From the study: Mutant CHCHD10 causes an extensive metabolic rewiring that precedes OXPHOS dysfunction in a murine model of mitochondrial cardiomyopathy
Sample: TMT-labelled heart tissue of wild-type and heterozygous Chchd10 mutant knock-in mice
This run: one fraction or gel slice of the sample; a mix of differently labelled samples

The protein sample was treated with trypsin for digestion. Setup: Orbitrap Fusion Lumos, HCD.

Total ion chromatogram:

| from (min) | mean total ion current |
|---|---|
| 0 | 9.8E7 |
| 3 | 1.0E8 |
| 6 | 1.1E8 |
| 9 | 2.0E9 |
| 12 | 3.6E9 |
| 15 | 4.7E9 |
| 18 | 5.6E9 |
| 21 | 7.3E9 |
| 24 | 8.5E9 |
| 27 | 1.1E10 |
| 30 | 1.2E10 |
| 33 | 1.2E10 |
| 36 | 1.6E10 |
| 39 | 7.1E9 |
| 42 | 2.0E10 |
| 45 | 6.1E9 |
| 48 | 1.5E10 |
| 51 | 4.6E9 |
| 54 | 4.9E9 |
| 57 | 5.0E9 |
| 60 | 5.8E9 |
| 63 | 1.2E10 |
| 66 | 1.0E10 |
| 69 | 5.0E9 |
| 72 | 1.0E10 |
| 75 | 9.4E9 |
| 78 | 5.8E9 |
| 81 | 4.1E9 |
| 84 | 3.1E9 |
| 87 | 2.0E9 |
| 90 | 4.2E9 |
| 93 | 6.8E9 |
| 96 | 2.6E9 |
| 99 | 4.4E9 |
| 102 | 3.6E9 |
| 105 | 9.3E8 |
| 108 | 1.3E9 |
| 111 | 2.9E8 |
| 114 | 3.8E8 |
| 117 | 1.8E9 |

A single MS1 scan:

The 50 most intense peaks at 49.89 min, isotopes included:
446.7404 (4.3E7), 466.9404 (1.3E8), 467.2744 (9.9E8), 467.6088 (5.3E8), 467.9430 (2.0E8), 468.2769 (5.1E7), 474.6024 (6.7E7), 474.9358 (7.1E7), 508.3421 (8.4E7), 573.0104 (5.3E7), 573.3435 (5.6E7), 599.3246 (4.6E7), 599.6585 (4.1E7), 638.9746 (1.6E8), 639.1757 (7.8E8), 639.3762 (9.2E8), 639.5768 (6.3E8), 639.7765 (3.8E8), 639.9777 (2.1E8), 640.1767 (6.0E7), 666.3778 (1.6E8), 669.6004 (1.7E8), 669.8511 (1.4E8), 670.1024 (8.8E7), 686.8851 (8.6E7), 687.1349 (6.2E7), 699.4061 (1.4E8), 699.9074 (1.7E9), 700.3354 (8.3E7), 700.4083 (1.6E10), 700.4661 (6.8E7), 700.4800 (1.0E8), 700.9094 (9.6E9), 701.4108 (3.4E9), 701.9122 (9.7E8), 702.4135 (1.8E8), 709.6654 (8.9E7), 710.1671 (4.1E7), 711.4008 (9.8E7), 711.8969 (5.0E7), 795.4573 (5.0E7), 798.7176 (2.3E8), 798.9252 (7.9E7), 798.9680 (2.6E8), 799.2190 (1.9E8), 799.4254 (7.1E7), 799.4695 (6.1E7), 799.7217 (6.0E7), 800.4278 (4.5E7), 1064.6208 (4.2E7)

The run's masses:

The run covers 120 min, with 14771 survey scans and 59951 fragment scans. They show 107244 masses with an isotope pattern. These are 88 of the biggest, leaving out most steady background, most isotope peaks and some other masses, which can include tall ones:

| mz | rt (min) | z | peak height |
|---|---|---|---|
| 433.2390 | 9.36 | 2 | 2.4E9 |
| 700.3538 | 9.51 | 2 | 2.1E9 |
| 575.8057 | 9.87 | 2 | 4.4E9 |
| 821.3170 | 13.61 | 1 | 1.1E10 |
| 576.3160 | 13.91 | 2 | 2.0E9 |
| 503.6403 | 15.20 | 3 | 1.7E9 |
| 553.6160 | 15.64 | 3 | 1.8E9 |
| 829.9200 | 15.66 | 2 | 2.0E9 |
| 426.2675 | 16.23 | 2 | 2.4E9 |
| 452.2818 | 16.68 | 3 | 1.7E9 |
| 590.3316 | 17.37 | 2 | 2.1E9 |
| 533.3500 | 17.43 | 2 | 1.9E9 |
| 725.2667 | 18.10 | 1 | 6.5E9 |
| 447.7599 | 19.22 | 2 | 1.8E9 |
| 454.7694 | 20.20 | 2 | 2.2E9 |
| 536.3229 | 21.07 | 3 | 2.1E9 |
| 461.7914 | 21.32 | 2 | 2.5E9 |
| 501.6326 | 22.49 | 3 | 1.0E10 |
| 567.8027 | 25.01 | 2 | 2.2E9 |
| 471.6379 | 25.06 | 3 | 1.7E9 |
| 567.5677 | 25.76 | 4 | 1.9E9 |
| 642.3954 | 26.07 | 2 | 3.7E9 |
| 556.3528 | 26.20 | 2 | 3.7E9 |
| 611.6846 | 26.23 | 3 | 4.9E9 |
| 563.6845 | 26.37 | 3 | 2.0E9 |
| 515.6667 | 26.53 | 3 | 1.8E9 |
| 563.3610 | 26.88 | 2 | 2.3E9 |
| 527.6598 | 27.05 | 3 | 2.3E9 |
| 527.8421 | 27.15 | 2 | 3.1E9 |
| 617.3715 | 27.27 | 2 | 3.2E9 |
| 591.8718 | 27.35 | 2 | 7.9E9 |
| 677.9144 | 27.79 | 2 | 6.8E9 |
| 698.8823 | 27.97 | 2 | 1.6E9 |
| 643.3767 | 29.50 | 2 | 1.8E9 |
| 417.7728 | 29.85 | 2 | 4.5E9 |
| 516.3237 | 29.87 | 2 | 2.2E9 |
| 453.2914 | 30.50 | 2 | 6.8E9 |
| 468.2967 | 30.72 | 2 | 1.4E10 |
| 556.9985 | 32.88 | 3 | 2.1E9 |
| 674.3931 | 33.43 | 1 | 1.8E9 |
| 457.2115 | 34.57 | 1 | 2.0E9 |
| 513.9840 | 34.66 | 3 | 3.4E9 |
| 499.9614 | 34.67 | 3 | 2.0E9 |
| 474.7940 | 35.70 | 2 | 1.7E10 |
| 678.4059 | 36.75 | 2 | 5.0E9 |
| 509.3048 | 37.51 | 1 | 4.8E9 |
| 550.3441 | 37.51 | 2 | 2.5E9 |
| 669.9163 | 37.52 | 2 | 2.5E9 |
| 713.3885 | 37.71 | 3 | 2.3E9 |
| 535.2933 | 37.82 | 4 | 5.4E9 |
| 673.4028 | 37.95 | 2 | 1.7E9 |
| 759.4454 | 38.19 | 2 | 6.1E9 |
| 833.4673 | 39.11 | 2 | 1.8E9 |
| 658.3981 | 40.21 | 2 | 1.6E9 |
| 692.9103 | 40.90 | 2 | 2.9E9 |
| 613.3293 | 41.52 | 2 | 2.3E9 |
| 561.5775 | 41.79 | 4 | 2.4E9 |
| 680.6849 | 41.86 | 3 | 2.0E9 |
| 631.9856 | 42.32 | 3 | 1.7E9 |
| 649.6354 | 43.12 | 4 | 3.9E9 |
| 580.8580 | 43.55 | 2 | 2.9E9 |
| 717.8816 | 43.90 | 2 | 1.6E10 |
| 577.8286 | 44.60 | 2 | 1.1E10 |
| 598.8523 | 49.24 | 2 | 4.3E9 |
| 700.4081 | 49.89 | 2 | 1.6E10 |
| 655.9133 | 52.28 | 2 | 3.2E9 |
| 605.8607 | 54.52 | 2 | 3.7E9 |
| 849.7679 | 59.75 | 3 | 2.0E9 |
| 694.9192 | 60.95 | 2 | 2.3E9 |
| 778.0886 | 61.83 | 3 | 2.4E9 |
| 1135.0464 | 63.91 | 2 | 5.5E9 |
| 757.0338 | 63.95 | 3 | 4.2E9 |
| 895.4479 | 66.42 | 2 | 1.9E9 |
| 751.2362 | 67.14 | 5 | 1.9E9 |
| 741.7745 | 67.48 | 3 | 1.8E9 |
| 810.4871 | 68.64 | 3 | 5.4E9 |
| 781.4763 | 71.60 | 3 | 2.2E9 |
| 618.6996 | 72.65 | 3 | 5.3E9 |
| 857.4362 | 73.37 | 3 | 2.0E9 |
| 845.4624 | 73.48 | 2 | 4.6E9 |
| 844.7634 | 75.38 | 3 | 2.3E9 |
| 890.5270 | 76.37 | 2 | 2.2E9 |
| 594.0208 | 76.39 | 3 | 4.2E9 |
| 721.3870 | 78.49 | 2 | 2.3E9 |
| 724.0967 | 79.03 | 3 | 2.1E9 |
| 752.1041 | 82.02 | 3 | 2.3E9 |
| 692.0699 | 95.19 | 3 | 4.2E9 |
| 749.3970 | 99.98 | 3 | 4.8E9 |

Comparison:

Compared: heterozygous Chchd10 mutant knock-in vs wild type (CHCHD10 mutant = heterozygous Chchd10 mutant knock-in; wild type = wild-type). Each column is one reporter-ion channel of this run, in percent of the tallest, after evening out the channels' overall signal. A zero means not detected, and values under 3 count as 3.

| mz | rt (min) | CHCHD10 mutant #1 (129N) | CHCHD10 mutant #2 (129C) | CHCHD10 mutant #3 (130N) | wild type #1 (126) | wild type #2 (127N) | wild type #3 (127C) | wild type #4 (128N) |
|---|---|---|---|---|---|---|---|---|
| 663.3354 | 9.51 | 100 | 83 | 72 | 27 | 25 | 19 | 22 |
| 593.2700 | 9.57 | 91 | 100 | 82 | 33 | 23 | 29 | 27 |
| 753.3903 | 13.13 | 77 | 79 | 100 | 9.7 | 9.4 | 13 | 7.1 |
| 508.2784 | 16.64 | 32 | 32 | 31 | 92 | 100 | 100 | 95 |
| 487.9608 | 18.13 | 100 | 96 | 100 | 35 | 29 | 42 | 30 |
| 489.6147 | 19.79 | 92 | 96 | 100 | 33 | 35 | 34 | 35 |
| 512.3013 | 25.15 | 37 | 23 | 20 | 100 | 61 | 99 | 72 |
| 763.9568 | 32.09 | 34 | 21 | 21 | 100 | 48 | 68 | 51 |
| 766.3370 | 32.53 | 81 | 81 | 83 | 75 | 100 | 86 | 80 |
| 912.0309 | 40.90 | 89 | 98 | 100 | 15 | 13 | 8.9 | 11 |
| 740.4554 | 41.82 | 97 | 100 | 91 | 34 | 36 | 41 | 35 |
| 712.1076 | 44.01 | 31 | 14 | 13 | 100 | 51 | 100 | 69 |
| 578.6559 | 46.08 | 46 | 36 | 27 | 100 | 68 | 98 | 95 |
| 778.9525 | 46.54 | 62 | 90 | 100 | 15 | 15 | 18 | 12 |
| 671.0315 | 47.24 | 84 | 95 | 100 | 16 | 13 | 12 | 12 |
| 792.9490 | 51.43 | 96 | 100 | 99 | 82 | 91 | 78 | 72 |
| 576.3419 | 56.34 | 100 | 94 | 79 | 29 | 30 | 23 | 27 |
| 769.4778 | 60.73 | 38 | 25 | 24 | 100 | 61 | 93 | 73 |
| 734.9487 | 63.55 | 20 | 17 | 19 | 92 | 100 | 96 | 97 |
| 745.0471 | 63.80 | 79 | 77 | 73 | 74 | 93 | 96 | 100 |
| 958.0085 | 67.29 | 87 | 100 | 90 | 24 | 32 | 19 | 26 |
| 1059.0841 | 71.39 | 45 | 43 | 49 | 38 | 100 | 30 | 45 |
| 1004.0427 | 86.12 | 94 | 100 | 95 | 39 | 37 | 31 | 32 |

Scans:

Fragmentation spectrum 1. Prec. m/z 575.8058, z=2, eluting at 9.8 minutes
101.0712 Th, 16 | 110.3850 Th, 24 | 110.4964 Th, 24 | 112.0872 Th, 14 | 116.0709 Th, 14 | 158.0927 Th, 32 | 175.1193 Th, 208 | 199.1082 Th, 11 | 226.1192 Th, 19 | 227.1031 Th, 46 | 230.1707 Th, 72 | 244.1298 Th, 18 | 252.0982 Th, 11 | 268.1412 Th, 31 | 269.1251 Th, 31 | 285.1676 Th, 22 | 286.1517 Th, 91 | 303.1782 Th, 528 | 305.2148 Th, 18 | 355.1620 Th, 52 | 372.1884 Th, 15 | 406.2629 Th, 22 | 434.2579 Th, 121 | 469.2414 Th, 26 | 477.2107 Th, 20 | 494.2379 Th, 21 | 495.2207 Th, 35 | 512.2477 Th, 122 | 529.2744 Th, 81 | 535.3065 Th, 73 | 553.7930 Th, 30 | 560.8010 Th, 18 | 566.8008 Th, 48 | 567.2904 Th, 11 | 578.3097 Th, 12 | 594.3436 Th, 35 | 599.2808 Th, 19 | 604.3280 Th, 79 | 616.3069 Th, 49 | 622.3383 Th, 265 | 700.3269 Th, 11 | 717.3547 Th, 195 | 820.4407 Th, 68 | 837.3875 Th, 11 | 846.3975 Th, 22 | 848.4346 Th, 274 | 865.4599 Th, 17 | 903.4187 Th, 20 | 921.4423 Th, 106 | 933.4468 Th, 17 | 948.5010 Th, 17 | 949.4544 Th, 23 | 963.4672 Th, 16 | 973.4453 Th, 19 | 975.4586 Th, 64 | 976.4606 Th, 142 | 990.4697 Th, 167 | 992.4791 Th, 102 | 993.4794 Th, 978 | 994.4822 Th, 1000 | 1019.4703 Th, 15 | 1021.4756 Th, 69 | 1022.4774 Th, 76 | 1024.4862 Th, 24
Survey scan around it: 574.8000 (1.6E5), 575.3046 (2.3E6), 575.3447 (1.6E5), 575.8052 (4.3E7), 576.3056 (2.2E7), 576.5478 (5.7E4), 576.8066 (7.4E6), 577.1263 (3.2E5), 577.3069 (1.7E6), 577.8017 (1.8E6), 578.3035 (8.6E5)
Sequence: (tmtpro)-ETSPEQR, 99%
Protein: Desmin (Des, P31001)
Peak identities:
101.0712 Th, 16 (imm. Q) | 110.3850 Th, 24 (?) | 110.4964 Th, 24 (?) | 112.0872 Th, 14 (imm. R-NH3) | 116.0709 Th, 14 (?) | 158.0927 Th, 32 (y1-NH3) | 175.1193 Th, 208 (y1) | 199.1082 Th, 11 (?) | 226.1192 Th, 19 (?) | 227.1031 Th, 46 (?) | 230.1707 Th, 72 (?) | 244.1298 Th, 18 (?) | 252.0982 Th, 11 (?) | 268.1412 Th, 31 (?) | 269.1251 Th, 31 (?) | 285.1676 Th, 22 (y2-H2O) | 286.1517 Th, 91 (y2-NH3) | 303.1782 Th, 528 (y2) | 305.2148 Th, 18 (intact tag) | 355.1620 Th, 52 (internal PEQ) | 372.1884 Th, 15 (?) | 406.2629 Th, 22 (a1) | 434.2579 Th, 121 (b1) | 469.2414 Th, 26 (?) | 477.2107 Th, 20 (?) | 494.2379 Th, 21 (?) | 495.2207 Th, 35 (?) | 512.2477 Th, 122 (y4-NH3) | 529.2744 Th, 81 (y4) | 535.3065 Th, 73 (b2) | 553.7930 Th, 30 (?) | 560.8010 Th, 18 (?) | 566.8008 Th, 48 (p-H2O^2+) | 567.2904 Th, 11 (p-NH3^2+) | 578.3097 Th, 12 (?) | 594.3436 Th, 35 (a3) | 599.2808 Th, 19 (y5-NH3) | 604.3280 Th, 79 (b3-H2O) | 616.3069 Th, 49 (y5) | 622.3383 Th, 265 (b3) | 700.3269 Th, 11 (y6-NH3) | 717.3547 Th, 195 (y6) | 820.4407 Th, 68 (a5) | 837.3875 Th, 11 (?) | 846.3975 Th, 22 (?) | 848.4346 Th, 274 (b5) | 865.4599 Th, 17 (?) | 903.4187 Th, 20 (?) | 921.4423 Th, 106 (?) | 933.4468 Th, 17 (?) | 948.5010 Th, 17 (?) | 949.4544 Th, 23 (?) | 963.4672 Th, 16 (?) | 973.4453 Th, 19 (?) | 975.4586 Th, 64 (?) | 976.4606 Th, 142 (?) | 990.4697 Th, 167 (?) | 992.4791 Th, 102 (?) | 993.4794 Th, 978 (?) | 994.4822 Th, 1000 (?) | 1019.4703 Th, 15 (?) | 1021.4756 Th, 69 (?) | 1022.4774 Th, 76 (?) | 1024.4862 Th, 24 (?)

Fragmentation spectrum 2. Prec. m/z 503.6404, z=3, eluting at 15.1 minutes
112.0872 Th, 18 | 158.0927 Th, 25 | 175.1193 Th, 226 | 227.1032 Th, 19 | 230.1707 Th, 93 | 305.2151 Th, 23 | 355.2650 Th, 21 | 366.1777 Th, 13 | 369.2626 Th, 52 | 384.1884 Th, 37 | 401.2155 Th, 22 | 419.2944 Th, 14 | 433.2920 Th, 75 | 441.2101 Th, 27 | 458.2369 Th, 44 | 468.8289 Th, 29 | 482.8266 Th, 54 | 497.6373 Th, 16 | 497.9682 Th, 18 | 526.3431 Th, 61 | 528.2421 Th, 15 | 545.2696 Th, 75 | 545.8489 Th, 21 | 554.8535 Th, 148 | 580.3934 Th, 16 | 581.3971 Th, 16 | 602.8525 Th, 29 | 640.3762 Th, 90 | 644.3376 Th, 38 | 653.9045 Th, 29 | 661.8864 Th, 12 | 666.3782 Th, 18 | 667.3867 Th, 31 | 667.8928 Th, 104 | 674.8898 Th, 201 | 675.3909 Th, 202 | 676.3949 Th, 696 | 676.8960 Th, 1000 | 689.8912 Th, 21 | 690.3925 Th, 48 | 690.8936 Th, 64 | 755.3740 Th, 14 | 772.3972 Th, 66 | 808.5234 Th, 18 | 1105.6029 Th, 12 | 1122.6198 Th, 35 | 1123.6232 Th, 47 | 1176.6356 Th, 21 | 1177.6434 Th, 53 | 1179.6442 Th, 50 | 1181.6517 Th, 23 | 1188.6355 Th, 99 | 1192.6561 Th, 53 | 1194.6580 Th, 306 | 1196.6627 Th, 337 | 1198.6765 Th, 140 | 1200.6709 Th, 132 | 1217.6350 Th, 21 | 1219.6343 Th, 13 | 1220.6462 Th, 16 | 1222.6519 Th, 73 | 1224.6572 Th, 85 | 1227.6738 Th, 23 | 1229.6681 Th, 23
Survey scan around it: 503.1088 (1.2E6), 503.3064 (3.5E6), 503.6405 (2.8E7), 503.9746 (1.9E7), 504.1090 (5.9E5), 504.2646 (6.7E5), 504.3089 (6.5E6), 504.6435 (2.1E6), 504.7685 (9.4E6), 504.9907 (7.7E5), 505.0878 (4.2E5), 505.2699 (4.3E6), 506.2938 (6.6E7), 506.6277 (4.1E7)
Sequence: (tmtpro)-K(tmtpro)QVSGPER, 99%
Protein: Alpha-crystallin B chain (Cryab, P23927)
Peak identities:
112.0872 Th, 18 (imm. R-NH3) | 158.0927 Th, 25 (y1-NH3) | 175.1193 Th, 226 (y1) | 227.1032 Th, 19 (?) | 230.1707 Th, 93 (?) | 305.2151 Th, 23 (intact tag) | 355.2650 Th, 21 (?) | 366.1777 Th, 13 (?) | 369.2626 Th, 52 (b1^2+) | 384.1884 Th, 37 (y3-NH3) | 401.2155 Th, 22 (y3) | 419.2944 Th, 14 (?) | 433.2920 Th, 75 (b2^2+) | 441.2101 Th, 27 (y4-NH3) | 458.2369 Th, 44 (y4) | 468.8289 Th, 29 (?) | 482.8266 Th, 54 (b3^2+) | 497.6373 Th, 16 (p-H2O^3+) | 497.9682 Th, 18 (p-NH3^3+) | 526.3431 Th, 61 (b4^2+) | 528.2421 Th, 15 (y5-NH3) | 545.2696 Th, 75 (y5) | 545.8489 Th, 21 (b5-H2O^2+) | 554.8535 Th, 148 (b5^2+) | 580.3934 Th, 16 (?) | 581.3971 Th, 16 (?) | 602.8525 Th, 29 (?) | 640.3762 Th, 90 (?) | 644.3376 Th, 38 (y6) | 653.9045 Th, 29 (?) | 661.8864 Th, 12 (?) | 666.3782 Th, 18 (?) | 667.3867 Th, 31 (?) | 667.8928 Th, 104 (?) | 674.8898 Th, 201 (?) | 675.3909 Th, 202 (?) | 676.3949 Th, 696 (?) | 676.8960 Th, 1000 (?) | 689.8912 Th, 21 (?) | 690.3925 Th, 48 (?) | 690.8936 Th, 64 (?) | 755.3740 Th, 14 (y7-NH3) | 772.3972 Th, 66 (y7) | 808.5234 Th, 18 (?) | 1105.6029 Th, 12 (?) | 1122.6198 Th, 35 (?) | 1123.6232 Th, 47 (?) | 1176.6356 Th, 21 (?) | 1177.6434 Th, 53 (?) | 1179.6442 Th, 50 (?) | 1181.6517 Th, 23 (?) | 1188.6355 Th, 99 (?) | 1192.6561 Th, 53 (?) | 1194.6580 Th, 306 (?) | 1196.6627 Th, 337 (?) | 1198.6765 Th, 140 (?) | 1200.6709 Th, 132 (?) | 1217.6350 Th, 21 (?) | 1219.6343 Th, 13 (?) | 1220.6462 Th, 16 (?) | 1222.6519 Th, 73 (?) | 1224.6572 Th, 85 (?) | 1227.6738 Th, 23 (?) | 1229.6681 Th, 23 (?)

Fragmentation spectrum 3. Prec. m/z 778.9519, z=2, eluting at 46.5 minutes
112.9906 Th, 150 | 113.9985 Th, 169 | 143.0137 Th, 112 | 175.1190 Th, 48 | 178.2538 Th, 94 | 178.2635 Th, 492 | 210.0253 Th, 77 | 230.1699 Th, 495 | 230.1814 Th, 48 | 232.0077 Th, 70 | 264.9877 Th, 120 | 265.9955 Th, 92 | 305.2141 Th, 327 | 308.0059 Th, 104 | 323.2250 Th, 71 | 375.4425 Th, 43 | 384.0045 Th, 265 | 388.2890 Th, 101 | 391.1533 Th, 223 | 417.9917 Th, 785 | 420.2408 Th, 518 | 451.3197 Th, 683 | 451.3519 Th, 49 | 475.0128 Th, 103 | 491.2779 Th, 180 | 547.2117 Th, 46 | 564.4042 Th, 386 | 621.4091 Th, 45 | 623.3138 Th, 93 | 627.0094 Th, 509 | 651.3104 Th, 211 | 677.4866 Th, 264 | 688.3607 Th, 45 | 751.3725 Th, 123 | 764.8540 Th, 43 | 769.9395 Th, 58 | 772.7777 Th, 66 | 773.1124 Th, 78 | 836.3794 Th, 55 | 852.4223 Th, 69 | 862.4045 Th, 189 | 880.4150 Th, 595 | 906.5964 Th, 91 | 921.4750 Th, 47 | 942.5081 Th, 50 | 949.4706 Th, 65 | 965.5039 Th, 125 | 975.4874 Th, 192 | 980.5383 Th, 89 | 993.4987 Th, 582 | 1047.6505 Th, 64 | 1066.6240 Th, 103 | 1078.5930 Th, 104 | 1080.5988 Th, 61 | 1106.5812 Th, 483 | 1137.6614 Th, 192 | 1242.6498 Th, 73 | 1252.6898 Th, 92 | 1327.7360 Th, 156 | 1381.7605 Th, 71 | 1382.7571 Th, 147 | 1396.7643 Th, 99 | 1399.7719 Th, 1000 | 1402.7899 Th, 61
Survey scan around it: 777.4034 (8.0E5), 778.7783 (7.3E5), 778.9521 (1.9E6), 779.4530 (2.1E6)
Sequence: (tmtpro)-DAC(cam)QTLLK(tmtpro), 99%
Protein: aldehyde oxidase (Aox1, G3X8P9)
Peak identities:
112.9906 Th, 150 (?) | 113.9985 Th, 169 (?) | 143.0137 Th, 112 (?) | 175.1190 Th, 48 (?) | 178.2538 Th, 94 (?) | 178.2635 Th, 492 (?) | 210.0253 Th, 77 (?) | 230.1699 Th, 495 (?) | 230.1814 Th, 48 (?) | 232.0077 Th, 70 (?) | 264.9877 Th, 120 (?) | 265.9955 Th, 92 (?) | 305.2141 Th, 327 (intact tag) | 308.0059 Th, 104 (?) | 323.2250 Th, 71 (?) | 375.4425 Th, 43 (?) | 384.0045 Th, 265 (?) | 388.2890 Th, 101 (?) | 391.1533 Th, 223 (?) | 417.9917 Th, 785 (?) | 420.2408 Th, 518 (b1) | 451.3197 Th, 683 (y1) | 451.3519 Th, 49 (?) | 475.0128 Th, 103 (?) | 491.2779 Th, 180 (b2) | 547.2117 Th, 46 (?) | 564.4042 Th, 386 (y2) | 621.4091 Th, 45 (?) | 623.3138 Th, 93 (a3) | 627.0094 Th, 509 (?) | 651.3104 Th, 211 (b3) | 677.4866 Th, 264 (y3) | 688.3607 Th, 45 (?) | 751.3725 Th, 123 (?) | 764.8540 Th, 43 (?) | 769.9395 Th, 58 (p-H2O^2+) | 772.7777 Th, 66 (?) | 773.1124 Th, 78 (?) | 836.3794 Th, 55 (?) | 852.4223 Th, 69 (a5) | 862.4045 Th, 189 (b5-H2O) | 880.4150 Th, 595 (b5) | 906.5964 Th, 91 (y5) | 921.4750 Th, 47 (?) | 942.5081 Th, 50 (?) | 949.4706 Th, 65 (?) | 965.5039 Th, 125 (a6) | 975.4874 Th, 192 (b6-H2O) | 980.5383 Th, 89 (?) | 993.4987 Th, 582 (b6) | 1047.6505 Th, 64 (?) | 1066.6240 Th, 103 (y6) | 1078.5930 Th, 104 (a7) | 1080.5988 Th, 61 (?) | 1106.5812 Th, 483 (b7) | 1137.6614 Th, 192 (y7) | 1242.6498 Th, 73 (?) | 1252.6898 Th, 92 (?) | 1327.7360 Th, 156 (?) | 1381.7605 Th, 71 (?) | 1382.7571 Th, 147 (?) | 1396.7643 Th, 99 (?) | 1399.7719 Th, 1000 (?) | 1402.7899 Th, 61 (?)

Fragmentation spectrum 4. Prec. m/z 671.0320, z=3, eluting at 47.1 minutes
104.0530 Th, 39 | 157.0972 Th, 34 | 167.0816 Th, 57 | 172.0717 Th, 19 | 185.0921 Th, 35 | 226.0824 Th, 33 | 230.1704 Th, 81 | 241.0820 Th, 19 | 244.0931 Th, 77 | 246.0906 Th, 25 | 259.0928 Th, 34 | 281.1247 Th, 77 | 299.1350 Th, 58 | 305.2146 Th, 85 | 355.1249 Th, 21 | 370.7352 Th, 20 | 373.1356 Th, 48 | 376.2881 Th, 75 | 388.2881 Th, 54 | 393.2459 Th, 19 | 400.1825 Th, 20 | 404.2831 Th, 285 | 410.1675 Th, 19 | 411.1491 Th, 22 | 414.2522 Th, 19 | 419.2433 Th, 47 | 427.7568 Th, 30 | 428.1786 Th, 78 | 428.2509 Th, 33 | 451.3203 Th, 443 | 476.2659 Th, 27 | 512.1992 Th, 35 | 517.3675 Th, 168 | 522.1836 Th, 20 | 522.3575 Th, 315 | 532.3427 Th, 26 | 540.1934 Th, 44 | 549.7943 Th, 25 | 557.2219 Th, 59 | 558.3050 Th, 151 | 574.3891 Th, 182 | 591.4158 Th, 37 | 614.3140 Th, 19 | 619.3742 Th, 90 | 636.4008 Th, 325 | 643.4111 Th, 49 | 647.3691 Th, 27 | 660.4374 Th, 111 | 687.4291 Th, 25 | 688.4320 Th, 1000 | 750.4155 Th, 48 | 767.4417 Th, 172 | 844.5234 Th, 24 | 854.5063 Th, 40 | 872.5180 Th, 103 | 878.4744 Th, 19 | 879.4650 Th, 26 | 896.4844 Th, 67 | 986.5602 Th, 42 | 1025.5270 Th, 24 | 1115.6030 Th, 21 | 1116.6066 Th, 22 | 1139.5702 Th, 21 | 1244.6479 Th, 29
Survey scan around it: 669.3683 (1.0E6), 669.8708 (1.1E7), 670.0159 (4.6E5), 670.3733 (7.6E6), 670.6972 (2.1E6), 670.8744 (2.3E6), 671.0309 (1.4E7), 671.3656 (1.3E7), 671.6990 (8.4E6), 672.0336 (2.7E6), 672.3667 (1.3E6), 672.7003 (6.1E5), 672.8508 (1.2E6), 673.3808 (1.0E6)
Sequence: (tmtpro)-VLGNPSNEEMNAK(tmtpro), 99%
Protein: Myosin light chain 1/3, skeletal muscle isoform (Myl1, P05977)
Peak identities:
104.0530 Th, 39 (imm. M) | 157.0972 Th, 34 (internal PS-CO) | 167.0816 Th, 57 (internal PS-H2O) | 172.0717 Th, 19 (internal GN) | 185.0921 Th, 35 (internal PS) | 226.0824 Th, 33 (internal NE-H2O) | 230.1704 Th, 81 (?) | 241.0820 Th, 19 (internal EE-H2O) | 244.0931 Th, 77 (internal NE) | 246.0906 Th, 25 (internal MN) | 259.0928 Th, 34 (internal EE) | 281.1247 Th, 77 (internal NPS-H2O) | 299.1350 Th, 58 (internal NPS) | 305.2146 Th, 85 (intact tag) | 355.1249 Th, 21 (internal NEE-H2O) | 370.7352 Th, 20 (?) | 373.1356 Th, 48 (internal NEE) | 376.2881 Th, 75 (a1) | 388.2881 Th, 54 (?) | 393.2459 Th, 19 (?) | 400.1825 Th, 20 (?) | 404.2831 Th, 285 (b1) | 410.1675 Th, 19 (?) | 411.1491 Th, 22 (?) | 414.2522 Th, 19 (?) | 419.2433 Th, 47 (?) | 427.7568 Th, 30 (?) | 428.1786 Th, 78 (internal PSNE) | 428.2509 Th, 33 (?) | 451.3203 Th, 443 (y1) | 476.2659 Th, 27 (?) | 512.1992 Th, 35 (?) | 517.3675 Th, 168 (b2) | 522.1836 Th, 20 (?) | 522.3575 Th, 315 (y2) | 532.3427 Th, 26 (?) | 540.1934 Th, 44 (?) | 549.7943 Th, 25 (?) | 557.2219 Th, 59 (internal PSNEE) | 558.3050 Th, 151 (?) | 574.3891 Th, 182 (b3) | 591.4158 Th, 37 (?) | 614.3140 Th, 19 (?) | 619.3742 Th, 90 (y3-NH3) | 636.4008 Th, 325 (y3) | 643.4111 Th, 49 (?) | 647.3691 Th, 27 (?) | 660.4374 Th, 111 (a4) | 687.4291 Th, 25 (?) | 688.4320 Th, 1000 (b4) | 750.4155 Th, 48 (y4-NH3) | 767.4417 Th, 172 (y4) | 844.5234 Th, 24 (a6) | 854.5063 Th, 40 (b6-H2O) | 872.5180 Th, 103 (b6) | 878.4744 Th, 19 (y5-H2O) | 879.4650 Th, 26 (y5-NH3) | 896.4844 Th, 67 (y5) | 986.5602 Th, 42 (b7) | 1025.5270 Th, 24 (y6) | 1115.6030 Th, 21 (b8) | 1116.6066 Th, 22 (b8 M+1) | 1139.5702 Th, 21 (y7) | 1244.6479 Th, 29 (b9)

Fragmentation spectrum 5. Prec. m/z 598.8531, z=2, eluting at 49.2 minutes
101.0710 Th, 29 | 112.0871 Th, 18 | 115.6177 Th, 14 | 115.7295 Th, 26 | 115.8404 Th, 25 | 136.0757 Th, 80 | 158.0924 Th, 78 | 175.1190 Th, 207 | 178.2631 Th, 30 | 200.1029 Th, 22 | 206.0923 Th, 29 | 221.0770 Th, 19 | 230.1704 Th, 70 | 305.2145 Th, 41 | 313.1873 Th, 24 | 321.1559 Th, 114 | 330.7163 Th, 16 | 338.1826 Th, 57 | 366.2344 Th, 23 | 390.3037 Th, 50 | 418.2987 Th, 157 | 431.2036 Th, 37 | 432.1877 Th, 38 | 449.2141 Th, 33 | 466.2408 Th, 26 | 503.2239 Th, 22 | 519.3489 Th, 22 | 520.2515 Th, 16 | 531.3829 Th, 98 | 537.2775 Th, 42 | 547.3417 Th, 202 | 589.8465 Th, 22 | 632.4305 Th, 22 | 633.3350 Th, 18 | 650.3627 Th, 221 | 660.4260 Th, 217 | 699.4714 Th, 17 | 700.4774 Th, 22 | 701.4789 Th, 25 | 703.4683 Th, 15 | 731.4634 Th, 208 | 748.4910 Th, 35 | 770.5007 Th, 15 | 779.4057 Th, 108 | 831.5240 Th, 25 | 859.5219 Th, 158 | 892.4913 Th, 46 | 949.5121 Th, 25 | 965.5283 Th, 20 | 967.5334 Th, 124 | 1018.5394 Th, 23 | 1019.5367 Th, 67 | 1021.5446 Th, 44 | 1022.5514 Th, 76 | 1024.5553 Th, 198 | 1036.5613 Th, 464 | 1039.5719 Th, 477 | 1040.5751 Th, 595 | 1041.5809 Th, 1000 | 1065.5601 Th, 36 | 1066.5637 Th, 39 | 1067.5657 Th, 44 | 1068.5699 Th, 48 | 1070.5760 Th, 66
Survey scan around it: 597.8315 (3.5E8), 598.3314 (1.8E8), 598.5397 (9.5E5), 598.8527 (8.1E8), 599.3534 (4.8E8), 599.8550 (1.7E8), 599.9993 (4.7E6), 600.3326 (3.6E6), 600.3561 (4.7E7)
Sequence: (tmtpro)-LELAQYR, 99%
Protein: ATP synthase F(1) complex subunit alpha, mitochondrial (Atp5f1a, Q03265)
Peak identities:
101.0710 Th, 29 (imm. Q) | 112.0871 Th, 18 (imm. R-NH3) | 115.6177 Th, 14 (?) | 115.7295 Th, 26 (?) | 115.8404 Th, 25 (?) | 136.0757 Th, 80 (imm. Y) | 158.0924 Th, 78 (y1-NH3) | 175.1190 Th, 207 (y1) | 178.2631 Th, 30 (?) | 200.1029 Th, 22 (?) | 206.0923 Th, 29 (?) | 221.0770 Th, 19 (?) | 230.1704 Th, 70 (?) | 305.2145 Th, 41 (intact tag) | 313.1873 Th, 24 (internal LAQ) | 321.1559 Th, 114 (y2-NH3) | 330.7163 Th, 16 (?) | 338.1826 Th, 57 (y2) | 366.2344 Th, 23 (?) | 390.3037 Th, 50 (a1) | 418.2987 Th, 157 (b1) | 431.2036 Th, 37 (?) | 432.1877 Th, 38 (?) | 449.2141 Th, 33 (y3-NH3) | 466.2408 Th, 26 (y3) | 503.2239 Th, 22 (?) | 519.3489 Th, 22 (a2) | 520.2515 Th, 16 (y4-NH3) | 531.3829 Th, 98 (?) | 537.2775 Th, 42 (y4) | 547.3417 Th, 202 (b2) | 589.8465 Th, 22 (p-H2O^2+) | 632.4305 Th, 22 (a3) | 633.3350 Th, 18 (y5-NH3) | 650.3627 Th, 221 (y5) | 660.4260 Th, 217 (b3) | 699.4714 Th, 17 (?) | 700.4774 Th, 22 (?) | 701.4789 Th, 25 (?) | 703.4683 Th, 15 (a4) | 731.4634 Th, 208 (b4) | 748.4910 Th, 35 (?) | 770.5007 Th, 15 (?) | 779.4057 Th, 108 (y6) | 831.5240 Th, 25 (a5) | 859.5219 Th, 158 (b5) | 892.4913 Th, 46 (?) | 949.5121 Th, 25 (?) | 965.5283 Th, 20 (?) | 967.5334 Th, 124 (?) | 1018.5394 Th, 23 (?) | 1019.5367 Th, 67 (?) | 1021.5446 Th, 44 (?) | 1022.5514 Th, 76 (?) | 1024.5553 Th, 198 (?) | 1036.5613 Th, 464 (?) | 1039.5719 Th, 477 (?) | 1040.5751 Th, 595 (?) | 1041.5809 Th, 1000 (?) | 1065.5601 Th, 36 (?) | 1066.5637 Th, 39 (?) | 1067.5657 Th, 44 (?) | 1068.5699 Th, 48 (?) | 1070.5760 Th, 66 (?)

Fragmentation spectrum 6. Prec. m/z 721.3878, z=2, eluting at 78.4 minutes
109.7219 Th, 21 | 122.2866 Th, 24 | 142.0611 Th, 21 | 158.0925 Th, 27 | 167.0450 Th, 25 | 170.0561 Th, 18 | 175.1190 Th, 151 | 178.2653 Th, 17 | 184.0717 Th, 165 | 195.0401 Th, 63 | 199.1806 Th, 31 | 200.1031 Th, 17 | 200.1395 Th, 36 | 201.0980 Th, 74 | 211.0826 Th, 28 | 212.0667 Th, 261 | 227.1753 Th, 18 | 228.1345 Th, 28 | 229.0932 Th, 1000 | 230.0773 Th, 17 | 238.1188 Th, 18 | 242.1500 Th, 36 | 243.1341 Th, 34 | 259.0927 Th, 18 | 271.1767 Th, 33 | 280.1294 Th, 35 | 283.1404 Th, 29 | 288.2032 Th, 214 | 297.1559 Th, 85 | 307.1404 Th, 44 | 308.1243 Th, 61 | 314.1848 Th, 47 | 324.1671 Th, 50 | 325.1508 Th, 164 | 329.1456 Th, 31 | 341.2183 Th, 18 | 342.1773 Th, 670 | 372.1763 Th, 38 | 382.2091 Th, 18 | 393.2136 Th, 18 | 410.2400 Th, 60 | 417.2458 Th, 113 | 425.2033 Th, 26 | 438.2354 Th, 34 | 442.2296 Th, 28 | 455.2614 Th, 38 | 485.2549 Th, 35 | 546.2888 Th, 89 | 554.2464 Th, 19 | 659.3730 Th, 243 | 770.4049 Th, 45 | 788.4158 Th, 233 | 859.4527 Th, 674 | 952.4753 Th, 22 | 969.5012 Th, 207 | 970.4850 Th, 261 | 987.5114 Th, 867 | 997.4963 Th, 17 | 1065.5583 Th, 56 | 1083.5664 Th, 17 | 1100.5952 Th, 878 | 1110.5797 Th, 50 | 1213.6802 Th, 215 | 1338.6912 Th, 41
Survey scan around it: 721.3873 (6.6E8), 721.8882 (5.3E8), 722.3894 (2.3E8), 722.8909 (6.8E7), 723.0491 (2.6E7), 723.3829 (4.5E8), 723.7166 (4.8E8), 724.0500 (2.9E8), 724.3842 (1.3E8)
Sequence: NNLLQAELEELR, 99%
Protein: Myosin-6 (Myh6, Q02566) (or a close relative)
Peak identities:
109.7219 Th, 21 (?) | 122.2866 Th, 24 (?) | 142.0611 Th, 21 (?) | 158.0925 Th, 27 (y1-NH3) | 167.0450 Th, 25 (?) | 170.0561 Th, 18 (?) | 175.1190 Th, 151 (y1) | 178.2653 Th, 17 (?) | 184.0717 Th, 165 (?) | 195.0401 Th, 63 (?) | 199.1806 Th, 31 (internal LL-CO) | 200.1031 Th, 17 (internal QA) | 200.1395 Th, 36 (internal NL-CO) | 201.0980 Th, 74 (a2) | 211.0826 Th, 28 (b2-H2O) | 212.0667 Th, 261 (b2-NH3) | 227.1753 Th, 18 (internal LL) | 228.1345 Th, 28 (internal NL) | 229.0932 Th, 1000 (b2) | 230.0773 Th, 17 (?) | 238.1188 Th, 18 (?) | 242.1500 Th, 36 (internal LQ) | 243.1341 Th, 34 (internal EL) | 259.0927 Th, 18 (internal EE) | 271.1767 Th, 33 (y2-NH3) | 280.1294 Th, 35 (?) | 283.1404 Th, 29 (?) | 288.2032 Th, 214 (y2) | 297.1559 Th, 85 (?) | 307.1404 Th, 44 (?) | 308.1243 Th, 61 (?) | 314.1848 Th, 47 (a3) | 324.1671 Th, 50 (b3-H2O) | 325.1508 Th, 164 (b3-NH3) | 329.1456 Th, 31 (internal QAE) | 341.2183 Th, 18 (internal NLL) | 342.1773 Th, 670 (b3) | 372.1763 Th, 38 (internal ELE) | 382.2091 Th, 18 (?) | 393.2136 Th, 18 (?) | 410.2400 Th, 60 (?) | 417.2458 Th, 113 (y3) | 425.2033 Th, 26 (?) | 438.2354 Th, 34 (b4-NH3) | 442.2296 Th, 28 (internal LQAE) | 455.2614 Th, 38 (b4) | 485.2549 Th, 35 (y8-H2O^2+) | 546.2888 Th, 89 (y4) | 554.2464 Th, 19 (?) | 659.3730 Th, 243 (y5) | 770.4049 Th, 45 (y6-H2O) | 788.4158 Th, 233 (y6) | 859.4527 Th, 674 (y7) | 952.4753 Th, 22 (?) | 969.5012 Th, 207 (y8-H2O) | 970.4850 Th, 261 (y8-NH3) | 987.5114 Th, 867 (y8) | 997.4963 Th, 17 (?) | 1065.5583 Th, 56 (?) | 1083.5664 Th, 17 (y9-NH3) | 1100.5952 Th, 878 (y9) | 1110.5797 Th, 50 (?) | 1213.6802 Th, 215 (y10) | 1338.6912 Th, 41 (?)

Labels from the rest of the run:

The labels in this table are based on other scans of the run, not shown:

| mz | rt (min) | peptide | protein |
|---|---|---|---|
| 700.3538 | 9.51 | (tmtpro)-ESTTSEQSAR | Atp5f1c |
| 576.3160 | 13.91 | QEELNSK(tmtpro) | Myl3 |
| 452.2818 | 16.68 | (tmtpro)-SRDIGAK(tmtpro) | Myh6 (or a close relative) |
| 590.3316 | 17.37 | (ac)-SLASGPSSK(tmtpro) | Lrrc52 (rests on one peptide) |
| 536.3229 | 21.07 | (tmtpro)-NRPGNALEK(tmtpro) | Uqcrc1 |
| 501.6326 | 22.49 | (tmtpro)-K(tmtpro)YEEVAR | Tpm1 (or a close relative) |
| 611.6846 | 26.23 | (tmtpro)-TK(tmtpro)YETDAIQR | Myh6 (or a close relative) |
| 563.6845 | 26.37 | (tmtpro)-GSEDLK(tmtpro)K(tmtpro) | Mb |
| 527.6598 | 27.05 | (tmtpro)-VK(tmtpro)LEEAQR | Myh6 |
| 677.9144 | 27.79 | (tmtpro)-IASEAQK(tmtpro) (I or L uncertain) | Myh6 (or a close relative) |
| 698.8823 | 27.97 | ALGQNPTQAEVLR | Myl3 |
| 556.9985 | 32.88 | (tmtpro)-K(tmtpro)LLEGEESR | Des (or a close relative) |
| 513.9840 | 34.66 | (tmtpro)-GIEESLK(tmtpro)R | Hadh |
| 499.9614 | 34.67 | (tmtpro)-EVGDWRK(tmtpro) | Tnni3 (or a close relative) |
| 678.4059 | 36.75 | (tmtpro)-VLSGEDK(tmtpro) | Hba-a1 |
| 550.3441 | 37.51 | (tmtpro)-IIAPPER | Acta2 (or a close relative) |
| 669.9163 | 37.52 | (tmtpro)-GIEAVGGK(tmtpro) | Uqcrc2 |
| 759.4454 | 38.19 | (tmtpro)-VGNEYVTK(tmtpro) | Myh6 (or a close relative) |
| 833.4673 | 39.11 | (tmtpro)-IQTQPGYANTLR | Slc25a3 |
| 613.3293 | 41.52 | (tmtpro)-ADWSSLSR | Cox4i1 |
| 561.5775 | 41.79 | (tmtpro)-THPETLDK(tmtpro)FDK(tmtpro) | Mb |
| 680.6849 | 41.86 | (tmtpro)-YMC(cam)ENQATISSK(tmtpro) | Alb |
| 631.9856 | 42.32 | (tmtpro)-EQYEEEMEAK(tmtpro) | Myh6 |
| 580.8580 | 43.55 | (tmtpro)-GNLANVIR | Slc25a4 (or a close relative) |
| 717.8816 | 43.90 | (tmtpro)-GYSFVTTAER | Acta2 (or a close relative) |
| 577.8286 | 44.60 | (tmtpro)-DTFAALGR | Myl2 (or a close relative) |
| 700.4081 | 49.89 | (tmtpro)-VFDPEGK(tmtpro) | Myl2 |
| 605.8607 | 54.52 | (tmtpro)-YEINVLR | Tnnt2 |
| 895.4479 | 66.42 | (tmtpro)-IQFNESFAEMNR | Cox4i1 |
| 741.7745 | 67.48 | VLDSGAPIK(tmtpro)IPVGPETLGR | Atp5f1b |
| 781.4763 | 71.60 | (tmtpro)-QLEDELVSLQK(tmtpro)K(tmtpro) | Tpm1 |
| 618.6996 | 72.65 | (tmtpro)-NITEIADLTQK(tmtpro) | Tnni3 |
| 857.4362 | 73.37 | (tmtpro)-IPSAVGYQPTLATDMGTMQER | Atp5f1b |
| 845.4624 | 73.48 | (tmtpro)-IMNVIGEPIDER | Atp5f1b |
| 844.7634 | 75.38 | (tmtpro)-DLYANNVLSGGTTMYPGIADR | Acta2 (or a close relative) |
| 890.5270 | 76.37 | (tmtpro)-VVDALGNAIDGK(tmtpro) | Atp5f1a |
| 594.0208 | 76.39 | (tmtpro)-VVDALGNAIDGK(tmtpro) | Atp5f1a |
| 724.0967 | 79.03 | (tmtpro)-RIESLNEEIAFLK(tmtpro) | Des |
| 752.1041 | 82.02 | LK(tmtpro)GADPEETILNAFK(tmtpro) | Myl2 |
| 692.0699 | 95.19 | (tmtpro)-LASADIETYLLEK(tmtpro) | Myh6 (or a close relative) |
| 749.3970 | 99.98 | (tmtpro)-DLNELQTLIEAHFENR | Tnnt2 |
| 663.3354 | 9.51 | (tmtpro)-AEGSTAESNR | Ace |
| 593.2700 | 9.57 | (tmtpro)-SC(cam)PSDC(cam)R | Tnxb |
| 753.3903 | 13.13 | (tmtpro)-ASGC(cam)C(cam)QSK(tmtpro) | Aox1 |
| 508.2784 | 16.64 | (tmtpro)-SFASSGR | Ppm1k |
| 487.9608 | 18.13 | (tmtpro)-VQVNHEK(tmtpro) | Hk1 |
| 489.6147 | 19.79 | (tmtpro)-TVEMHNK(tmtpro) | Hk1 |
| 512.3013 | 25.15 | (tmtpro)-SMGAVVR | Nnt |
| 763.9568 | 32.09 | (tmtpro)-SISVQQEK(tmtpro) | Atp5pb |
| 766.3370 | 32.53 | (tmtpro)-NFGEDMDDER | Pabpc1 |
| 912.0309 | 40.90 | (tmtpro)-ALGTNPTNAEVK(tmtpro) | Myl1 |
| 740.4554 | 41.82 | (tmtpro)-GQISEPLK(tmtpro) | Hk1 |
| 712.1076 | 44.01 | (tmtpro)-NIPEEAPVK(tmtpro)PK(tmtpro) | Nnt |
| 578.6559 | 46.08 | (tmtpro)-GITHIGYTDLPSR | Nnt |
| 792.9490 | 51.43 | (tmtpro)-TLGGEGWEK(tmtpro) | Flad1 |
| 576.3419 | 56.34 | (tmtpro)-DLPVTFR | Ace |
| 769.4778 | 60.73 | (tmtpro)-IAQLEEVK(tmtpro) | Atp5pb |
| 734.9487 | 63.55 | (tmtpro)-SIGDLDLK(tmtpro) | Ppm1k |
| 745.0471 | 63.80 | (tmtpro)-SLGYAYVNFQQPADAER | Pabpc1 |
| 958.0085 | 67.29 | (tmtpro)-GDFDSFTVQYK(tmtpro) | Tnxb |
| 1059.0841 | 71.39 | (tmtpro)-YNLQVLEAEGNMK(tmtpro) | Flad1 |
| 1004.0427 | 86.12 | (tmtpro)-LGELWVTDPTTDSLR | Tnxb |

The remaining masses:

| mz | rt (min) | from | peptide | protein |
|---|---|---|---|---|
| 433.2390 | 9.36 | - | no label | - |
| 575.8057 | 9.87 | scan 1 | (tmtpro)-ETSPEQR | Des |
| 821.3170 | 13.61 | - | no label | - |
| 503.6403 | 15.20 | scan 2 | (tmtpro)-K(tmtpro)QVSGPER | Cryab |
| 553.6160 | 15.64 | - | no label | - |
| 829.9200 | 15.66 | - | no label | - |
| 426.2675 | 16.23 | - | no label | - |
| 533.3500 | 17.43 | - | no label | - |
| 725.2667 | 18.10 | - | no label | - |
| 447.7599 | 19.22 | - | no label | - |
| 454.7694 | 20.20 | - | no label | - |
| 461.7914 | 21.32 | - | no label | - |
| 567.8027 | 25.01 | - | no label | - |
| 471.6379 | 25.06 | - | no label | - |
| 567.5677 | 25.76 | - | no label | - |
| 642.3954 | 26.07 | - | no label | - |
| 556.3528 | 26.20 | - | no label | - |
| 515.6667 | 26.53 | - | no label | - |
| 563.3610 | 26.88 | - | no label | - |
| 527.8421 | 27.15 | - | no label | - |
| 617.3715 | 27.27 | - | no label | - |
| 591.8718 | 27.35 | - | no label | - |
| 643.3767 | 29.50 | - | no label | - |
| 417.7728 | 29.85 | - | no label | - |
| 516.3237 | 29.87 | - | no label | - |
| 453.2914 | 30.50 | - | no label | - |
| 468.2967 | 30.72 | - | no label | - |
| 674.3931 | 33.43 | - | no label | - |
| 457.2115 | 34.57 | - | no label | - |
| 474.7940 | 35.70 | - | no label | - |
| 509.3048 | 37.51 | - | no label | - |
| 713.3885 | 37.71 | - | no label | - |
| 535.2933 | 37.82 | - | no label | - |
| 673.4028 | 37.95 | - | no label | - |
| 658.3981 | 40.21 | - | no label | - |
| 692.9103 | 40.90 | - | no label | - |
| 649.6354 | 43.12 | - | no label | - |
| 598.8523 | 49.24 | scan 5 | (tmtpro)-LELAQYR | Atp5f1a |
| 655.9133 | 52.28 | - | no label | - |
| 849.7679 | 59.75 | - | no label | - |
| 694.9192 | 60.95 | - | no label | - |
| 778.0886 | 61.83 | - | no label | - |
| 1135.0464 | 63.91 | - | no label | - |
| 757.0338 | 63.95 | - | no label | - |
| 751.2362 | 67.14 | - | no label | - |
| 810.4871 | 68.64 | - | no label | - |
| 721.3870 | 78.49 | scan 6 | NNLLQAELEELR | Myh6 (or a close relative) |
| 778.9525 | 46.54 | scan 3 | (tmtpro)-DAC(cam)QTLLK(tmtpro) | Aox1 |
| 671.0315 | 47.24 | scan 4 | (tmtpro)-VLGNPSNEEMNAK(tmtpro) | Myl1 |

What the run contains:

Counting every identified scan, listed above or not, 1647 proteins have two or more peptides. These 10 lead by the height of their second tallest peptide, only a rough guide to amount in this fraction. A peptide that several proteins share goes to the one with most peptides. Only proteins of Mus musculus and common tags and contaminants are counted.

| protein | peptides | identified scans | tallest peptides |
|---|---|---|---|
| Myosin regulatory light chain 2, ventricular/cardiac muscle isoform (Myl2, P51667) | 33 | 134 | 1.6E10 1.1E10 2.3E9 |
| Myosin-6 (Myh6, Q02566) | 163 | 527 | 6.8E9 6.1E9 4.9E9 |
| ATP synthase F(1) complex subunit alpha, mitochondrial (Atp5f1a, Q03265) | 42 | 125 | 4.3E9 4.2E9 1.5E9 |
| Troponin T, cardiac muscle (Tnnt2, P50752) | 16 | 57 | 4.8E9 3.7E9 1.1E8 |
| Actin, aortic smooth muscle (Acta2, P62737) (or a close relative) | 38 | 322 | 1.6E10 2.5E9 2.5E9 |
| Tropomyosin alpha-1 chain (Tpm1, P58771) | 41 | 109 | 1.0E10 2.2E9 1.5E9 |
| Desmin (Des, P31001) | 35 | 84 | 4.4E9 2.1E9 2.1E9 |
| ATP synthase F(1) complex catalytic subunit beta, mitochondrial (Atp5f1b, P56480) | 28 | 198 | 4.6E9 2.0E9 1.8E9 |
| Troponin I, cardiac muscle (Tnni3, P48787) | 16 | 46 | 5.3E9 2.0E9 8.2E8 |
| Myoglobin (Mb, P04247) | 8 | 29 | 2.4E9 2.0E9 1.2E9 |

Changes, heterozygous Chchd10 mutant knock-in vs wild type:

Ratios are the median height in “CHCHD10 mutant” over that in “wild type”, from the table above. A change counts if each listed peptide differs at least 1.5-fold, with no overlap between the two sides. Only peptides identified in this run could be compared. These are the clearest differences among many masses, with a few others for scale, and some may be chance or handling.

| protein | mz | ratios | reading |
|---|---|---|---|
| Myosin light chain 1/3, skeletal muscle isoform (Myl1, P05977) | 671.0315, 912.0309 | 7.6, 8.2 | more in CHCHD10 mutant |
| aldehyde oxidase (Aox1, G3X8P9) | 778.9525, 753.3903 | 6, 8.3 | more in CHCHD10 mutant |
| Angiotensin-converting enzyme (Ace, P09470) | 663.3354, 576.3419 | 3.5, 3.4 | more in CHCHD10 mutant |
| Tenascin XB (Tnxb, A0A5F8MPH8) | 958.0085, 1004.0427, 593.2700 | 3.6, 2.8, 3.2 | more in CHCHD10 mutant |
| Hexokinase-1 (Hk1, P17710) | 487.9608, 489.6147, 740.4554 | 3.1, 2.8, 2.7 | more in CHCHD10 mutant |
| FAD synthase (Flad1, Q8R123) | 792.9490, 1059.0841 | 1.2, 1.1 | not clearly different |
| Polyadenylate-binding protein 1 (Pabpc1, P29341) | 745.0471, 766.3370 | 0.81, 0.98 | not clearly different |
| ATP synthase peripheral stalk subunit b, mitochondrial (Atp5pb, Q9CQQ7) | 763.9568, 769.4778 | 0.35, 0.3 | less in CHCHD10 mutant |
| NAD(P) transhydrogenase, mitochondrial (Nnt, Q61941) | 712.1076, 578.6559, 512.3013 | 0.17, 0.37, 0.27 | less in CHCHD10 mutant |
| Protein phosphatase Mn(2+)-dependent 1K (Ppm1k, Q8BXN7) | 734.9487, 508.2784 | 0.2, 0.33 | less in CHCHD10 mutant |